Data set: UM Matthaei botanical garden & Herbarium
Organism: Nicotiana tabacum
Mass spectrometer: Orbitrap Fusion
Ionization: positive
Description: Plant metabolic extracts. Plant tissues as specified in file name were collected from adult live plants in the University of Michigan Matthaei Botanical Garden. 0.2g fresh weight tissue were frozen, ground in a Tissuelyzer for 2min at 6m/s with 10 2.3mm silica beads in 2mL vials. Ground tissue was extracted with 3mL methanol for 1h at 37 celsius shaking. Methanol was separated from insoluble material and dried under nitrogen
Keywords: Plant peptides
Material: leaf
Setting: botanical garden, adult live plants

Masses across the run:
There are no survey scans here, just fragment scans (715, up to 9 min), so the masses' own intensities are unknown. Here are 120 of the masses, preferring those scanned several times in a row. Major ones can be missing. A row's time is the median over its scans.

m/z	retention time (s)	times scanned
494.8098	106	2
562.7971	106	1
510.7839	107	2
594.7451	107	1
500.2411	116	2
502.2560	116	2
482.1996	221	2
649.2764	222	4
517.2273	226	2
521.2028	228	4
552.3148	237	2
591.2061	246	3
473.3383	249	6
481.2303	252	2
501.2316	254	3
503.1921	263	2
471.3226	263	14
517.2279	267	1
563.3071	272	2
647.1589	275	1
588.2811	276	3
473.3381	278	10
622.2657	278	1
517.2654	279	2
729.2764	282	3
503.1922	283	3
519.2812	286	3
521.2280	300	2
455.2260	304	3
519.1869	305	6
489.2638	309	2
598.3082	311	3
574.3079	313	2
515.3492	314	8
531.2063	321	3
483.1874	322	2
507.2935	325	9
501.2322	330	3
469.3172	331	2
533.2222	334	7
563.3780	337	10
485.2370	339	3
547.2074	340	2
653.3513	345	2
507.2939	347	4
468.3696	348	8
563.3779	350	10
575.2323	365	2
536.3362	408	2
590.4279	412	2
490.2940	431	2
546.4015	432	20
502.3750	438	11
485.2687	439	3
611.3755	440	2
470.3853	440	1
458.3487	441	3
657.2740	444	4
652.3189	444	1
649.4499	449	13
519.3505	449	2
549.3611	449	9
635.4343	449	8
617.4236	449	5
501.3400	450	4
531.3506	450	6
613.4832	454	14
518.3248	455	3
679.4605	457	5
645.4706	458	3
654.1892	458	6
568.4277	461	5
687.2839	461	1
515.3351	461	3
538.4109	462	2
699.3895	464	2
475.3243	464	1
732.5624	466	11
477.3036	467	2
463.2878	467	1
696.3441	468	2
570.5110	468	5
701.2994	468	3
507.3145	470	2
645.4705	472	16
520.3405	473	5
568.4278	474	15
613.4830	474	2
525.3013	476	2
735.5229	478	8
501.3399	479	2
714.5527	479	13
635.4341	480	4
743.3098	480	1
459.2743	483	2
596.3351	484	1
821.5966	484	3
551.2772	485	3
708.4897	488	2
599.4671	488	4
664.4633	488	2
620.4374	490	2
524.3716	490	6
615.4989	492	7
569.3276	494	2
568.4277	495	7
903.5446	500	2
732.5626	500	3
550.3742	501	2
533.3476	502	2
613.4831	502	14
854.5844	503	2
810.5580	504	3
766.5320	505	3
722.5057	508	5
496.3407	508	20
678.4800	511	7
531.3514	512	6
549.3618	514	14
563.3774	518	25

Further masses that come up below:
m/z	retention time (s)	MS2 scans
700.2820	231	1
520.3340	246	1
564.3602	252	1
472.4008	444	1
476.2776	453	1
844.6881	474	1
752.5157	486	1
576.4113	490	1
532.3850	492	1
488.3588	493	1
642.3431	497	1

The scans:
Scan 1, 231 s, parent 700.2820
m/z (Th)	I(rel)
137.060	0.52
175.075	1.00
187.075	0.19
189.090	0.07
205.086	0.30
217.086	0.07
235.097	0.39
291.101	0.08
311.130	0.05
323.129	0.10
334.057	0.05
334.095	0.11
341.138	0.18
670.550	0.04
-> Level 2: Pinoresinol diglucoside | C32H42O16 | [M+NH4]+ | COc1cc(C2OCC3C(c4ccc(OC5OC(CO)C(O)C(O)C5O)c(OC)c4)OCC23)ccc1OC1OC(CO)C(O)C(O)C1O Stereochemistry is not determined. Compound class: Lignan glycosides.
Peak assignments: 341.138 C20H21O5+; 323.129 C20H19O4+; 311.130 C19H19O4+; 235.097 C13H15O4+; 217.086 C13H13O3+; 205.086 C12H13O3+; 187.075 C12H11O2+; 175.075 C11H11O2+; 137.060 C8H9O2+

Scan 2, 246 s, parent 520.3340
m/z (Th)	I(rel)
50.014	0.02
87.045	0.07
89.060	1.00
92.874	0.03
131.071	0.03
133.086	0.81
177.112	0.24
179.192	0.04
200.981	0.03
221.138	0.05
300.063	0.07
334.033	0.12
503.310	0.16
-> Level 2: undecaethylene glycol | C22H46O12 | [M+NH4]+ | OCCOCCOCCOCCOCCOCCOCCOCCOCCOCCOCCO. Belongs to Organic oxygen compounds / Organooxygen compounds.
Peak assignments: 503.310 C22H47O12+ (loss of NH3); 177.112 C8H17O4+ (*CCOCCOCCOCCO); 133.086 C6H13O3+ (*CCOCCOCCO); 131.071 C6H11O3+; 89.060 C4H9O2+ (*CCOCCO); 87.045 C4H7O2+

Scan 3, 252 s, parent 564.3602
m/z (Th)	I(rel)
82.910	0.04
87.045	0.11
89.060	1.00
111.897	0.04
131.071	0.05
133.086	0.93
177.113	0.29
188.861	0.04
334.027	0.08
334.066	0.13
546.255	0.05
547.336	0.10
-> Level 3: C24H50O13 | [M+NH4]+ | dodecaethylene glycol or isomer | OCCOCCOCCOCCOCCOCCOCCOCCOCCOCCOCCOCCO. (Organooxygen compounds).
Peak assignments: 547.336 C24H51O13+ (loss of NH3); 177.113 C8H17O4+; 133.086 C6H13O3+; 131.071 C6H11O3+; 89.060 C4H9O2+; 87.045 C4H7O2+

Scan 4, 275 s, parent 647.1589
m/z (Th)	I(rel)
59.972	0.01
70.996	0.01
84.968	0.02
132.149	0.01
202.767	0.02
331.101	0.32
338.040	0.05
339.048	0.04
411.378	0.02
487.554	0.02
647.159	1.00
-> Likely isorhamnetin-3-O-rutinoside, COc1cc(-c2oc3cc(O)cc(O)c3c(=O)c2OC2OC(COC3OC(C)C(O)C(O)C3O)C(O)C(O)C2O)ccc1O or a close isomer (C28H32O16, [M+Na]+). Estimated probability 0.85. Class: Flavonoids.
Peak assignments: 647.159 C28H32NaO16+ (precursor); 339.048 C16H12NaO7+; 338.040 C16H11NaO7+•; 331.101 C12H20NaO9+

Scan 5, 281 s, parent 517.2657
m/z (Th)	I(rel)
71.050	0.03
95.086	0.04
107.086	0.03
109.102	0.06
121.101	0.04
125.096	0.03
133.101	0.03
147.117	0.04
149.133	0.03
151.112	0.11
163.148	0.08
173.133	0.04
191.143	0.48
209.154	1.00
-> Tentatively Eriojaposide B, CC1=CC(=O)CC(C)(C)C1C=CC(C)OC1OC(COC2OC(C)C(O)C(O)C2O)C(O)C(O)C1O or a related isomer (C25H40O11, [M+H]+). Estimated probability 0.51. Class: Fatty Acyls.
Peak assignments: 209.154 C13H21O2+; 191.143 C13H19O+; 163.148 C12H19+; 151.112 C10H15O+; 109.102 C8H13+

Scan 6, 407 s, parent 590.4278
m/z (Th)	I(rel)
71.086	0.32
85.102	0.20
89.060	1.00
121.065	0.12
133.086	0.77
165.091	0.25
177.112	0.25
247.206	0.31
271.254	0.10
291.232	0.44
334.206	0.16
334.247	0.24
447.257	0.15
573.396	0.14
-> Tentatively CCCCCCCCCc1ccc(OCCOCCOCCOCCOCCOCCOCCOCCO)cc1 or a related isomer (C31H56O9, [M+NH4]+). Estimated probability 0.52. Class: Phenol ethers.
Peak assignments: 291.232 C19H31O2+; 247.206 C17H27O+; 165.091 C10H13O2+; 121.065 C8H9O+; 85.102 C6H13+; 71.086 C5H11+
Possible structures for C31H56O9 [M+NH4]+ (probability): 42% CCCCCCCCCc1ccc(OCCOCCOCCOCCOCCOCCOCCOCCO)cc1; 7% CCCCCCC(C)(C)c1ccc(OCCOCCOCCOCCOCCOCCOCCOCCO)cc1; 3% CCC(C)CCC(CC)c1ccc(OCCOCCOCCOCCOCCOCCOCCOCCO)cc1; 48% not listed

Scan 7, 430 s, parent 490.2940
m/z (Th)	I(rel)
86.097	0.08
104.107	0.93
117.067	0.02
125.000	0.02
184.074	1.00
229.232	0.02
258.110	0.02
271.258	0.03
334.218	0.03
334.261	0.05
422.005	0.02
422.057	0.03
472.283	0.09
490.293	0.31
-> [M+H]+ of LPC 16:3, C24H44NO7P (rule-based lipid annotation).
Peak assignments: 490.293 C24H45NO7P+ (precursor); 472.283 C24H43NO6P+ (loss of H2O); 184.074 C5H15NO4P+; 104.107 C5H14NO+; 86.097 C5H12N+

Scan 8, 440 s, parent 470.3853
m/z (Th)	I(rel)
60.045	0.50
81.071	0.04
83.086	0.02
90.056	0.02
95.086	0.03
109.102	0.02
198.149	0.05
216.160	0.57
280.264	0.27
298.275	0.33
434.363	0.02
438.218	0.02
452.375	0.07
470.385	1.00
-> Tentatively the lipid Cer 27:2;O4 (C27H51NO5, [M+H]+). Estimated probability 0.57.
Peak assignments: 470.385 C27H52NO5+ (precursor); 452.375 C27H50NO4+ (loss of H2O); 298.275 C18H36NO2+ (loss of C9H16O3); 280.264 C18H34NO+ (loss of C9H18O4); 216.160 C11H22NO3+; 198.149 C11H20NO2+; 95.086 C7H11+; 81.071 C6H9+; 60.045 C2H6NO+

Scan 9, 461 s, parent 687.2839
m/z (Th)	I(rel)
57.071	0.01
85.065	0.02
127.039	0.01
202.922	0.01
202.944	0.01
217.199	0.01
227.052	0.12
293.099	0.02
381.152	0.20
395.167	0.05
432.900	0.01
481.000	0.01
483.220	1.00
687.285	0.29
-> Likely O-acyl sugar AS13, CCC(C)C(=O)OC1C(COC(C)=O)OC(OC2(CO)OC(CO)C(OC(C)=O)C2O)C(OC(=O)C(C)C)C1OC(=O)C(C)CC or a close isomer (C30H48O16, [M+Na]+). Estimated probability 0.79. Class: Carboxylic acids and derivatives.
Peak assignments: 687.285 C30H48NaO16+ (precursor); 483.220 C22H36NaO10+; 381.152 C17H26NaO8+
Possible structures for C30H48O16 [M+Na]+ (probability): 28% O-acyl sugar AS13, CCC(C)C(=O)OC1C(COC(C)=O)OC(OC2(CO)OC(CO)C(OC(C)=O)C2O)C(OC(=O)C(C)C)C1OC(=O)C(C)CC; 72% not listed

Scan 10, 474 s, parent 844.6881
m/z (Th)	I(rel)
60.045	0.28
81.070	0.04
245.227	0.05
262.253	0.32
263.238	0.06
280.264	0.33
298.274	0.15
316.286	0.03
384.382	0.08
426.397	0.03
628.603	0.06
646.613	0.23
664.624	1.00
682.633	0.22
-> Tentatively the lipid HexCer 42:1;O4 (C48H93NO10, [M+H]+). Estimated probability 0.61.
Peak assignments: 664.624 C42H82NO4+ (loss of C6H12O6); 646.613 C42H80NO3+ (loss of C6H14O7); 298.274 C18H36NO2+; 280.264 C18H34NO+; 263.238 C18H31O+; 262.253 C18H32N+; 245.227 C18H29+; 60.045 C2H6NO+

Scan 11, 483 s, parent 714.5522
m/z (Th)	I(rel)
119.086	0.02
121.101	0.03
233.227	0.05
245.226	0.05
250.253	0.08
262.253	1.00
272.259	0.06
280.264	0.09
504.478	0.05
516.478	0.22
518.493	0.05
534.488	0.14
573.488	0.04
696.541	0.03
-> Tentatively the lipid HexCer 34:2;O3 (C40H75NO9, [M+H]+). Estimated probability 0.63.
Peak assignments: 573.488 C37H65O4+; 534.488 C34H64NO3+ (loss of C6H12O6); 518.493 C34H64NO2+ (loss of C6H12O7); 516.478 C34H62NO2+ (loss of C6H14O7); 504.478 C33H62NO2+; 280.264 C18H34NO+; 272.259 C16H34NO2+; 262.253 C18H32N+; 250.253 C17H32N+; 245.226 C18H29+; 233.227 C17H29+

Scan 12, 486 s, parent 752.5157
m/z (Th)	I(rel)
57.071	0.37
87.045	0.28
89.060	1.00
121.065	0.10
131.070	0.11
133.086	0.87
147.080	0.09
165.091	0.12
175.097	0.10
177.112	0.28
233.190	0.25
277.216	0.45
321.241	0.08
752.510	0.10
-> Likely CC(C)(C)CC(C)(C)c1ccc(OCCOCCOCCOCCOCCOCCOCCOCCOCCOCCOCCOCCO)cc1 (C38H70O13, [M+NH4]+). Estimated probability 0.74. Class: Benzene and substituted derivatives.
Peak assignments: 752.510 C38H74NO13+ (precursor); 277.216 C18H29O2+ (*CCOCCOc1ccc(C(C)(C)CC(C)(C)C)cc1); 233.190 C16H25O+ (*CCOc1ccc(C(C)(C)CC(C)(C)C)cc1); 177.112 C8H17O4+ (*CCOCCOCCOCCO); 175.097 C8H15O4+; 165.091 C10H13O2+; 147.080 C10H11O+; 133.086 C6H13O3+ (*CCOCCOCCO); 131.070 C6H11O3+; 121.065 C8H9O+; 89.060 C4H9O2+ (*CCOCCO); 87.045 C4H7O2+; 57.071 C4H9+ (*C(C)(C)C)
Possible structures for C38H70O13 [M+NH4]+ (probability): 74% CC(C)(C)CC(C)(C)c1ccc(OCCOCCOCCOCCOCCOCCOCCOCCOCCOCCOCCOCCO)cc1; 4% CCCCCCCCc1ccc(OCCOCCOCCOCCOCCOCCOCCOCCOCCOCCOCCOCCO)cc1; 22% not listed

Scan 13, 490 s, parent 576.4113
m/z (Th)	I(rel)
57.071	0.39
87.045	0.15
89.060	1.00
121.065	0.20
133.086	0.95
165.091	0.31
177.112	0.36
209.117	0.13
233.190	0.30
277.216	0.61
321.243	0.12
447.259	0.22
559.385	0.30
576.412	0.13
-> Tentatively Anapoe-X-114, CC(C)(C)CC(C)(C)c1ccc(OCCOCCOCCOCCOCCOCCOCCOCCO)cc1 (C30H54O9, [M+NH4]+). Estimated probability 0.54.
Peak assignments: 576.412 C30H58NO9+ (precursor); 559.385 C30H55O9+ (loss of NH3); 447.259 C22H39O9+ (loss of C8H19N); 277.216 C18H29O2+; 233.190 C16H25O+; 209.117 C12H17O3+; 177.112 C8H17O4+; 165.091 C10H13O2+; 133.086 C6H13O3+; 121.065 C8H9O+; 89.060 C4H9O2+; 87.045 C4H7O2+; 57.071 C4H9+
Possible structures for C30H54O9 [M+NH4]+ (probability): 54% Anapoe-X-114, CC(C)(C)CC(C)(C)c1ccc(OCCOCCOCCOCCOCCOCCOCCOCCO)cc1; 11% CCCCCCCCc1ccc(OCCOCCOCCOCCOCCOCCOCCOCCO)cc1; 35% not listed

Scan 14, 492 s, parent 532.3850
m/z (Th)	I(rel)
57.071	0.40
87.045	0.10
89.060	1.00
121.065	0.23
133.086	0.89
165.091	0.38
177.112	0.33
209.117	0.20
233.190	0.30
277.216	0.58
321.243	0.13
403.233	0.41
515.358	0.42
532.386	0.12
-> Likely CC(C)(C)CC(C)(C)c1ccc(OCCOCCOCCOCCOCCOCCOCCO)cc1 (C28H50O8, [M+NH4]+). Estimated probability 0.79. Class: Benzene and substituted derivatives.
Peak assignments: 532.386 C28H54NO8+ (precursor); 515.358 C28H51O8+ (loss of NH3); 403.233 C20H35O8+ (*c1ccc(OCCOCCOCCOCCOCCOCCOCCO)cc1); 277.216 C18H29O2+ (*CCOCCOc1ccc(C(C)(C)CC(C)(C)C)cc1); 233.190 C16H25O+ (*CCOc1ccc(C(C)(C)CC(C)(C)C)cc1); 209.117 C12H17O3+; 165.091 C10H13O2+; 121.065 C8H9O+; 87.045 C4H7O2+; 57.071 C4H9+ (*C(C)(C)C)
Possible structures for C28H50O8 [M+NH4]+ (probability): 79% CC(C)(C)CC(C)(C)c1ccc(OCCOCCOCCOCCOCCOCCOCCO)cc1; 21% not listed

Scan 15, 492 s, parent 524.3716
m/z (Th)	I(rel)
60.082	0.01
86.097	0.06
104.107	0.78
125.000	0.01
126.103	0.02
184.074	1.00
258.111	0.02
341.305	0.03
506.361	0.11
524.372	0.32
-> [M+H]+ of LPC 18:0, C26H54NO7P (rule-based lipid annotation). The spectrum gives chain length, not branching or attachment site.
Peak assignments: 524.372 C26H55NO7P+ (precursor); 506.361 C26H53NO6P+ (loss of H2O); 184.074 C5H15NO4P+; 104.107 C5H14NO+; 86.097 C5H12N+

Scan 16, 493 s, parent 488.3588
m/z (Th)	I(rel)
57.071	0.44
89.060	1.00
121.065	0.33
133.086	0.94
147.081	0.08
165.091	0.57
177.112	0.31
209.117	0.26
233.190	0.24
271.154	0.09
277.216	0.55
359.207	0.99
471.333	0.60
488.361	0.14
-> Likely CC(C)(C)CC(C)(C)c1ccc(OCCOCCOCCOCCOCCOCCO)cc1 (C26H46O7, [M+NH4]+). Estimated probability 0.78. Class: Benzene and substituted derivatives.
Peak assignments: 488.361 C26H50NO7+ (precursor); 471.333 C26H47O7+ (loss of NH3); 359.207 C18H31O7+ (*c1ccc(OCCOCCOCCOCCOCCOCCO)cc1); 271.154 C14H23O5+; 233.190 C16H25O+ (*CCOc1ccc(C(C)(C)CC(C)(C)C)cc1); 209.117 C12H17O3+; 165.091 C10H13O2+; 147.081 C10H11O+; 121.065 C8H9O+; 57.071 C4H9+ (*C(C)(C)C)
Possible structures for C26H46O7 [M+NH4]+ (probability): 78% CC(C)(C)CC(C)(C)c1ccc(OCCOCCOCCOCCOCCOCCO)cc1; 22% not listed

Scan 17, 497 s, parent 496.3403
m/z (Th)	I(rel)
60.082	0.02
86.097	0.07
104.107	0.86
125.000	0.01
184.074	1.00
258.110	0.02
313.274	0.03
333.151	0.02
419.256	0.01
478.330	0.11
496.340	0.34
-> Lipid: LPC 16:0 (C24H50NO7P, [M+H]+).
Peak assignments: 496.340 C24H51NO7P+ (precursor); 478.330 C24H49NO6P+ (loss of H2O); 184.074 C5H15NO4P+; 104.107 C5H14NO+; 86.097 C5H12N+

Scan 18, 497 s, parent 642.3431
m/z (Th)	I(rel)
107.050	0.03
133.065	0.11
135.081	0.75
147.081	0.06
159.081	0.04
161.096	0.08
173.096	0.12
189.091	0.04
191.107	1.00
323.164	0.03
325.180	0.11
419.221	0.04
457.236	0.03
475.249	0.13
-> Likely CC(C)(c1ccc(OCC(O)COc2ccc(C(C)(C)c3ccc(OCC4CO4)cc3)cc2)cc1)c1ccc(OCC2CO2)cc1 (C39H44O7, [M+NH4]+). Estimated probability 0.70. Class: Benzene and substituted derivatives.
Peak assignments: 475.249 C30H35O5+ (loss of C9H13NO2); 325.180 C21H25O3+; 191.107 C12H15O2+ (*C(C)(C)c1ccc(OCC2CO2)cc1); 173.096 C12H13O+; 161.096 C11H13O+; 159.081 C11H11O+; 147.081 C10H11O+; 135.081 C9H11O+; 133.065 C9H9O+
Possible structures for C39H44O7 [M+NH4]+ (probability): 70% CC(C)(c1ccc(OCC(O)COc2ccc(C(C)(C)c3ccc(OCC4CO4)cc3)cc2)cc1)c1ccc(OCC2CO2)cc1; 30% not listed

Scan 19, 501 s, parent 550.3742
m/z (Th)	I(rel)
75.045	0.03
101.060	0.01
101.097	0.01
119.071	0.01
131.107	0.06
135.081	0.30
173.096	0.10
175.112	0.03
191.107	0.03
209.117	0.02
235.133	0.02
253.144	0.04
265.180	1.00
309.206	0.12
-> Tentatively CCCCOCCOCC(O)COc1ccc(C(C)(C)c2ccc(OCC(O)COCCCC)cc2)cc1 (C31H48O7, [M+NH4]+). Estimated probability 0.65. Class: Benzene and substituted derivatives.
Peak assignments: 309.206 C18H29O4+; 265.180 C16H25O3+; 253.144 C14H21O4+; 173.096 C12H13O+; 135.081 C9H11O+; 131.107 C7H15O2+
Possible structures for C31H48O7 [M+NH4]+ (probability): 65% CCCCOCCOCC(O)COc1ccc(C(C)(C)c2ccc(OCC(O)COCCCC)cc2)cc1; 3% CC(C)COCCOCC(O)COc1ccc(C(C)(C)c2ccc(OCC(O)COCC(C)C)cc2)cc1 (in silico); 32% not listed

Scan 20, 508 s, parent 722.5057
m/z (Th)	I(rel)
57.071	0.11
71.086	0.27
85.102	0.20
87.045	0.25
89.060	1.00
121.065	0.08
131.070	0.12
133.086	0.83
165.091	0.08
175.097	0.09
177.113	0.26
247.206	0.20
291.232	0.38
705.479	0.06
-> Tentatively CCCCCCCCCc1ccc(OCCOCCOCCOCCOCCOCCOCCOCCOCCOCCOCCO)cc1 or a related isomer (C37H68O12, [M+NH4]+). Estimated probability 0.52. Class: Phenol ethers.
Peak assignments: 705.479 C37H69O12+ (loss of NH3); 291.232 C19H31O2+; 247.206 C17H27O+; 177.113 C8H17O4+; 175.097 C8H15O4+; 165.091 C10H13O2+; 133.086 C6H13O3+; 131.070 C6H11O3+; 121.065 C8H9O+; 89.060 C4H9O2+; 87.045 C4H7O2+; 85.102 C6H13+; 71.086 C5H11+; 57.071 C4H9+
Possible structures for C37H68O12 [M+NH4]+ (probability): 37% CCCCCCCCCc1ccc(OCCOCCOCCOCCOCCOCCOCCOCCOCCOCCOCCO)cc1; 11% CCCCCCC(C)(C)c1ccc(OCCOCCOCCOCCOCCOCCOCCOCCOCCOCCOCCO)cc1; 6% CCC(C)CCC(CC)c1ccc(OCCOCCOCCOCCOCCOCCOCCOCCOCCOCCOCCO)cc1; 46% not listed

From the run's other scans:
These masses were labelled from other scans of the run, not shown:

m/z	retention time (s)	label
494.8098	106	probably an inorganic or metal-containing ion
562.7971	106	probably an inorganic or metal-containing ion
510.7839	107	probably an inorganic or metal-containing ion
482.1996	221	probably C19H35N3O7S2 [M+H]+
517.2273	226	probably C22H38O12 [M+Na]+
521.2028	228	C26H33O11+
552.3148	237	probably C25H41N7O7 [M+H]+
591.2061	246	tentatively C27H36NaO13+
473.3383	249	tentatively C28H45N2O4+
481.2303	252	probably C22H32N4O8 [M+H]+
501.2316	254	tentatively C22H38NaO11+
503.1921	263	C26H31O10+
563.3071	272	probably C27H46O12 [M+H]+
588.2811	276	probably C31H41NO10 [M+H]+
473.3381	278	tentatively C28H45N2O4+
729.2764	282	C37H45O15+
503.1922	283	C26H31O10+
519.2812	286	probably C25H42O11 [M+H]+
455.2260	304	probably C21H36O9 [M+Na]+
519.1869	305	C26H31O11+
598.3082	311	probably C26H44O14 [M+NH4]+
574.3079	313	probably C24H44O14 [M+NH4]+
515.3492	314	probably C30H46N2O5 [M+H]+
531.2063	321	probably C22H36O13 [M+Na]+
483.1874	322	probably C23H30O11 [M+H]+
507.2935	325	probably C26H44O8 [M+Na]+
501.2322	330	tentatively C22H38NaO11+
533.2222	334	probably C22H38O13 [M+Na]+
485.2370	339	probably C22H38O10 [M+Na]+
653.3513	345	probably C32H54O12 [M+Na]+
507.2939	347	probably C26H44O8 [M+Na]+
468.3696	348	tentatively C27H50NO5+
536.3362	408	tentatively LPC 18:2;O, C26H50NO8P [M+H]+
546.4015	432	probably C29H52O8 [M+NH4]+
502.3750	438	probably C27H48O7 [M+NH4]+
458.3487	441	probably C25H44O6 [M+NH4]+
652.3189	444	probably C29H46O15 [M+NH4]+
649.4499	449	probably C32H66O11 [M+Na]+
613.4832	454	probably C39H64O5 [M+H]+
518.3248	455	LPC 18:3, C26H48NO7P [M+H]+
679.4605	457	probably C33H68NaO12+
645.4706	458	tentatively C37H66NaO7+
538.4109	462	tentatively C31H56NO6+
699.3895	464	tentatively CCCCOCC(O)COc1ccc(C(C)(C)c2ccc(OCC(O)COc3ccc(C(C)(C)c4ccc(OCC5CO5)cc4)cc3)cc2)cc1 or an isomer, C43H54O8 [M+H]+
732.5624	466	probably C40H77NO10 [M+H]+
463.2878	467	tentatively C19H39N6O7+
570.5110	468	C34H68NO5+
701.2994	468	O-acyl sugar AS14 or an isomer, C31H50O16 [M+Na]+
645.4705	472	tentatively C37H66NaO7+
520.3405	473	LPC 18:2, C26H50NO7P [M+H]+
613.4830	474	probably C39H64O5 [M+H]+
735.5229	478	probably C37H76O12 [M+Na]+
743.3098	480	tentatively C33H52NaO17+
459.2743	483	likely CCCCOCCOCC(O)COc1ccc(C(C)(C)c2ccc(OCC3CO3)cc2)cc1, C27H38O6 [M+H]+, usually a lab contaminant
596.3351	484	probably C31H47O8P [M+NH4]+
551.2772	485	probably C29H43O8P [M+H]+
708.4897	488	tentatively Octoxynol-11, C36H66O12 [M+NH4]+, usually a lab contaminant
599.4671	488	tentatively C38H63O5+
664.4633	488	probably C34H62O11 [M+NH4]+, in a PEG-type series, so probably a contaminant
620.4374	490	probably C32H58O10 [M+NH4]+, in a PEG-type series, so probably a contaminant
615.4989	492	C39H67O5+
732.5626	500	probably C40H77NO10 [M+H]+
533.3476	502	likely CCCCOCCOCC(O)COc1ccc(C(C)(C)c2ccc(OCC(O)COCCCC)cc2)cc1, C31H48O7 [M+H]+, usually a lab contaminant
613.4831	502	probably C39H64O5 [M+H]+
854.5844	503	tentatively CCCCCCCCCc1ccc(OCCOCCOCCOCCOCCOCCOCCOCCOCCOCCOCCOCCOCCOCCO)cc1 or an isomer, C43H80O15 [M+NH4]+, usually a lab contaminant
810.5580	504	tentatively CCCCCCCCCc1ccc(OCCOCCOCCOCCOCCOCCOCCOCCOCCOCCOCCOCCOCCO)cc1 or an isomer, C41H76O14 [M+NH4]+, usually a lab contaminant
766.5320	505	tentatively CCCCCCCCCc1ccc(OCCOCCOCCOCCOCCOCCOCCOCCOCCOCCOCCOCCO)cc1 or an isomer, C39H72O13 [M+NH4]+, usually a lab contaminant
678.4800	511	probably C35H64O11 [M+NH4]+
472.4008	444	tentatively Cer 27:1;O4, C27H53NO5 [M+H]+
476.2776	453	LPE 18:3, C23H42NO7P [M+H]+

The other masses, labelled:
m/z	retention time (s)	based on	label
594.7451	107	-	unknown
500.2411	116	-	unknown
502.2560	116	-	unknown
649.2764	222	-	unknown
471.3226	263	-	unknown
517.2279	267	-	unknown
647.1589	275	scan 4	likely isorhamnetin-3-O-rutinoside or an isomer, C28H32O16 [M+Na]+
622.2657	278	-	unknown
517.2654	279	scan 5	tentatively Eriojaposide B or an isomer, C25H40O11 [M+H]+
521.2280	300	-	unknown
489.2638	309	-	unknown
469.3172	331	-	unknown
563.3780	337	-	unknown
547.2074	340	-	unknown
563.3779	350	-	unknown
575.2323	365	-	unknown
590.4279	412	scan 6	tentatively CCCCCCCCCc1ccc(OCCOCCOCCOCCOCCOCCOCCOCCO)cc1 or an isomer, C31H56O9 [M+NH4]+, usually a lab contaminant
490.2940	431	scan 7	LPC 16:3, C24H44NO7P [M+H]+
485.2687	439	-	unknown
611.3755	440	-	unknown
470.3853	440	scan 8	tentatively Cer 27:2;O4, C27H51NO5 [M+H]+
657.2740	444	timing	probably [M+Na]+ of the molecule that gives 652.3189 (C29H46O15)
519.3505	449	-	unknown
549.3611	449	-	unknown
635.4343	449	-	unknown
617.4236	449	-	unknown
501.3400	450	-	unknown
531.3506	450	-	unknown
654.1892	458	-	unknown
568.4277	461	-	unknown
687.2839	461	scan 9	likely O-acyl sugar AS13 or an isomer, C30H48O16 [M+Na]+
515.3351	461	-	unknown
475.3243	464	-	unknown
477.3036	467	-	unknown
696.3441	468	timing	probably [M+NH4]+ of the molecule that gives 701.2994 (O-acyl sugar AS14 or an isomer)
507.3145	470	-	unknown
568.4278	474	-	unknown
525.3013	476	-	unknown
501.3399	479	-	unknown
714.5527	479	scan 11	tentatively HexCer 34:2;O3, C40H75NO9 [M+H]+
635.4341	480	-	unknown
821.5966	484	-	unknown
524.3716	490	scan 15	LPC 18:0, C26H54NO7P [M+H]+
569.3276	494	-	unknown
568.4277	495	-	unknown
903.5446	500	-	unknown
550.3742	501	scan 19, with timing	probably [M+NH4]+ of the molecule that gives 533.3476 (C31H48O7), usually a lab contaminant
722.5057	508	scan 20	tentatively CCCCCCCCCc1ccc(OCCOCCOCCOCCOCCOCCOCCOCCOCCOCCOCCO)cc1 or an isomer, C37H68O12 [M+NH4]+, usually a lab contaminant
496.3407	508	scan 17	LPC 16:0, C24H50NO7P [M+H]+
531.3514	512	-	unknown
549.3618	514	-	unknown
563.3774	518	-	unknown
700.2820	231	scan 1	putatively Pinoresinol diglucoside or an isomer, C32H42O16 [M+NH4]+
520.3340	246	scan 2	putatively undecaethylene glycol, C22H46O12 [M+NH4]+, usually a lab contaminant
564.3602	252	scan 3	tentatively dodecaethylene glycol or an isomer, C24H50O13 [M+NH4]+, usually a lab contaminant
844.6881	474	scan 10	tentatively HexCer 42:1;O4, C48H93NO10 [M+H]+
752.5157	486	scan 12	likely CC(C)(C)CC(C)(C)c1ccc(OCCOCCOCCOCCOCCOCCOCCOCCOCCOCCOCCOCCO)cc1, C38H70O13 [M+NH4]+, usually a lab contaminant
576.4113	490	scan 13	tentatively Anapoe-X-114, C30H54O9 [M+NH4]+, usually a lab contaminant
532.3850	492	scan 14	likely CC(C)(C)CC(C)(C)c1ccc(OCCOCCOCCOCCOCCOCCOCCO)cc1, C28H50O8 [M+NH4]+, usually a lab contaminant
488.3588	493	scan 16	likely CC(C)(C)CC(C)(C)c1ccc(OCCOCCOCCOCCOCCOCCO)cc1, C26H46O7 [M+NH4]+, usually a lab contaminant
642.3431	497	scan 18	likely CC(C)(c1ccc(OCC(O)COc2ccc(C(C)(C)c3ccc(OCC4CO4)cc3)cc2)cc1)c1ccc(OCC2CO2)cc1, C39H44O7 [M+NH4]+, usually a lab contaminant

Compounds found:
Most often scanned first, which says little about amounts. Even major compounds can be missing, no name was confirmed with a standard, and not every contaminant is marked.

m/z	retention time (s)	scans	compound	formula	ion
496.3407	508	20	LPC 16:0	C24H50NO7P	[M+H]+
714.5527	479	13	tentatively HexCer 34:2;O3	C40H75NO9	[M+H]+
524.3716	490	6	LPC 18:0	C26H54NO7P	[M+H]+
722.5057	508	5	tentatively CCCCCCCCCc1ccc(OCCOCCOCCOCCOCCOCCOCCOCCOCCOCCOCCO)cc1 or an isomer, usually a lab contaminant	C37H68O12	[M+NH4]+
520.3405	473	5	LPC 18:2	C26H50NO7P	[M+H]+
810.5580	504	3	tentatively CCCCCCCCCc1ccc(OCCOCCOCCOCCOCCOCCOCCOCCOCCOCCOCCOCCOCCO)cc1 or an isomer, usually a lab contaminant	C41H76O14	[M+NH4]+
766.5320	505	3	tentatively CCCCCCCCCc1ccc(OCCOCCOCCOCCOCCOCCOCCOCCOCCOCCOCCOCCO)cc1 or an isomer, usually a lab contaminant	C39H72O13	[M+NH4]+
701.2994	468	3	O-acyl sugar AS14 or an isomer	C31H50O16	[M+Na]+
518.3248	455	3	LPC 18:3	C26H48NO7P	[M+H]+
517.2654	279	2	tentatively Eriojaposide B or an isomer	C25H40O11	[M+H]+
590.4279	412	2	tentatively CCCCCCCCCc1ccc(OCCOCCOCCOCCOCCOCCOCCOCCO)cc1 or an isomer, usually a lab contaminant	C31H56O9	[M+NH4]+
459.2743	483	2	likely CCCCOCCOCC(O)COc1ccc(C(C)(C)c2ccc(OCC3CO3)cc2)cc1, usually a lab contaminant	C27H38O6	[M+H]+
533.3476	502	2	likely CCCCOCCOCC(O)COc1ccc(C(C)(C)c2ccc(OCC(O)COCCCC)cc2)cc1, usually a lab contaminant	C31H48O7	[M+H]+
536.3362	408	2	tentatively LPC 18:2;O	C26H50NO8P	[M+H]+
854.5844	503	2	tentatively CCCCCCCCCc1ccc(OCCOCCOCCOCCOCCOCCOCCOCCOCCOCCOCCOCCOCCOCCO)cc1 or an isomer, usually a lab contaminant	C43H80O15	[M+NH4]+
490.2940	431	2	LPC 16:3	C24H44NO7P	[M+H]+
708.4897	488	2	tentatively Octoxynol-11, usually a lab contaminant	C36H66O12	[M+NH4]+
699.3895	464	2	tentatively CCCCOCC(O)COc1ccc(C(C)(C)c2ccc(OCC(O)COc3ccc(C(C)(C)c4ccc(OCC5CO5)cc4)cc3)cc2)cc1 or an isomer	C43H54O8	[M+H]+
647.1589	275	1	likely isorhamnetin-3-O-rutinoside or an isomer	C28H32O16	[M+Na]+
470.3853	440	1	tentatively Cer 27:2;O4	C27H51NO5	[M+H]+
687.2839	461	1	likely O-acyl sugar AS13 or an isomer	C30H48O16	[M+Na]+
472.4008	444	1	tentatively Cer 27:1;O4	C27H53NO5	[M+H]+
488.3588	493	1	likely CC(C)(C)CC(C)(C)c1ccc(OCCOCCOCCOCCOCCOCCO)cc1, usually a lab contaminant	C26H46O7	[M+NH4]+
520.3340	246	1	putatively undecaethylene glycol, usually a lab contaminant	C22H46O12	[M+NH4]+
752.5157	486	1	likely CC(C)(C)CC(C)(C)c1ccc(OCCOCCOCCOCCOCCOCCOCCOCCOCCOCCOCCOCCO)cc1, usually a lab contaminant	C38H70O13	[M+NH4]+
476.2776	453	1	LPE 18:3	C23H42NO7P	[M+H]+
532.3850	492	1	likely CC(C)(C)CC(C)(C)c1ccc(OCCOCCOCCOCCOCCOCCOCCO)cc1, usually a lab contaminant	C28H50O8	[M+NH4]+
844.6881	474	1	tentatively HexCer 42:1;O4	C48H93NO10	[M+H]+
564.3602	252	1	tentatively dodecaethylene glycol or an isomer, usually a lab contaminant	C24H50O13	[M+NH4]+
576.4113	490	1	tentatively Anapoe-X-114, usually a lab contaminant	C30H54O9	[M+NH4]+
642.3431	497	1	likely CC(C)(c1ccc(OCC(O)COc2ccc(C(C)(C)c3ccc(OCC4CO4)cc3)cc2)cc1)c1ccc(OCC2CO2)cc1, usually a lab contaminant	C39H44O7	[M+NH4]+
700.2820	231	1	putatively Pinoresinol diglucoside or an isomer	C32H42O16	[M+NH4]+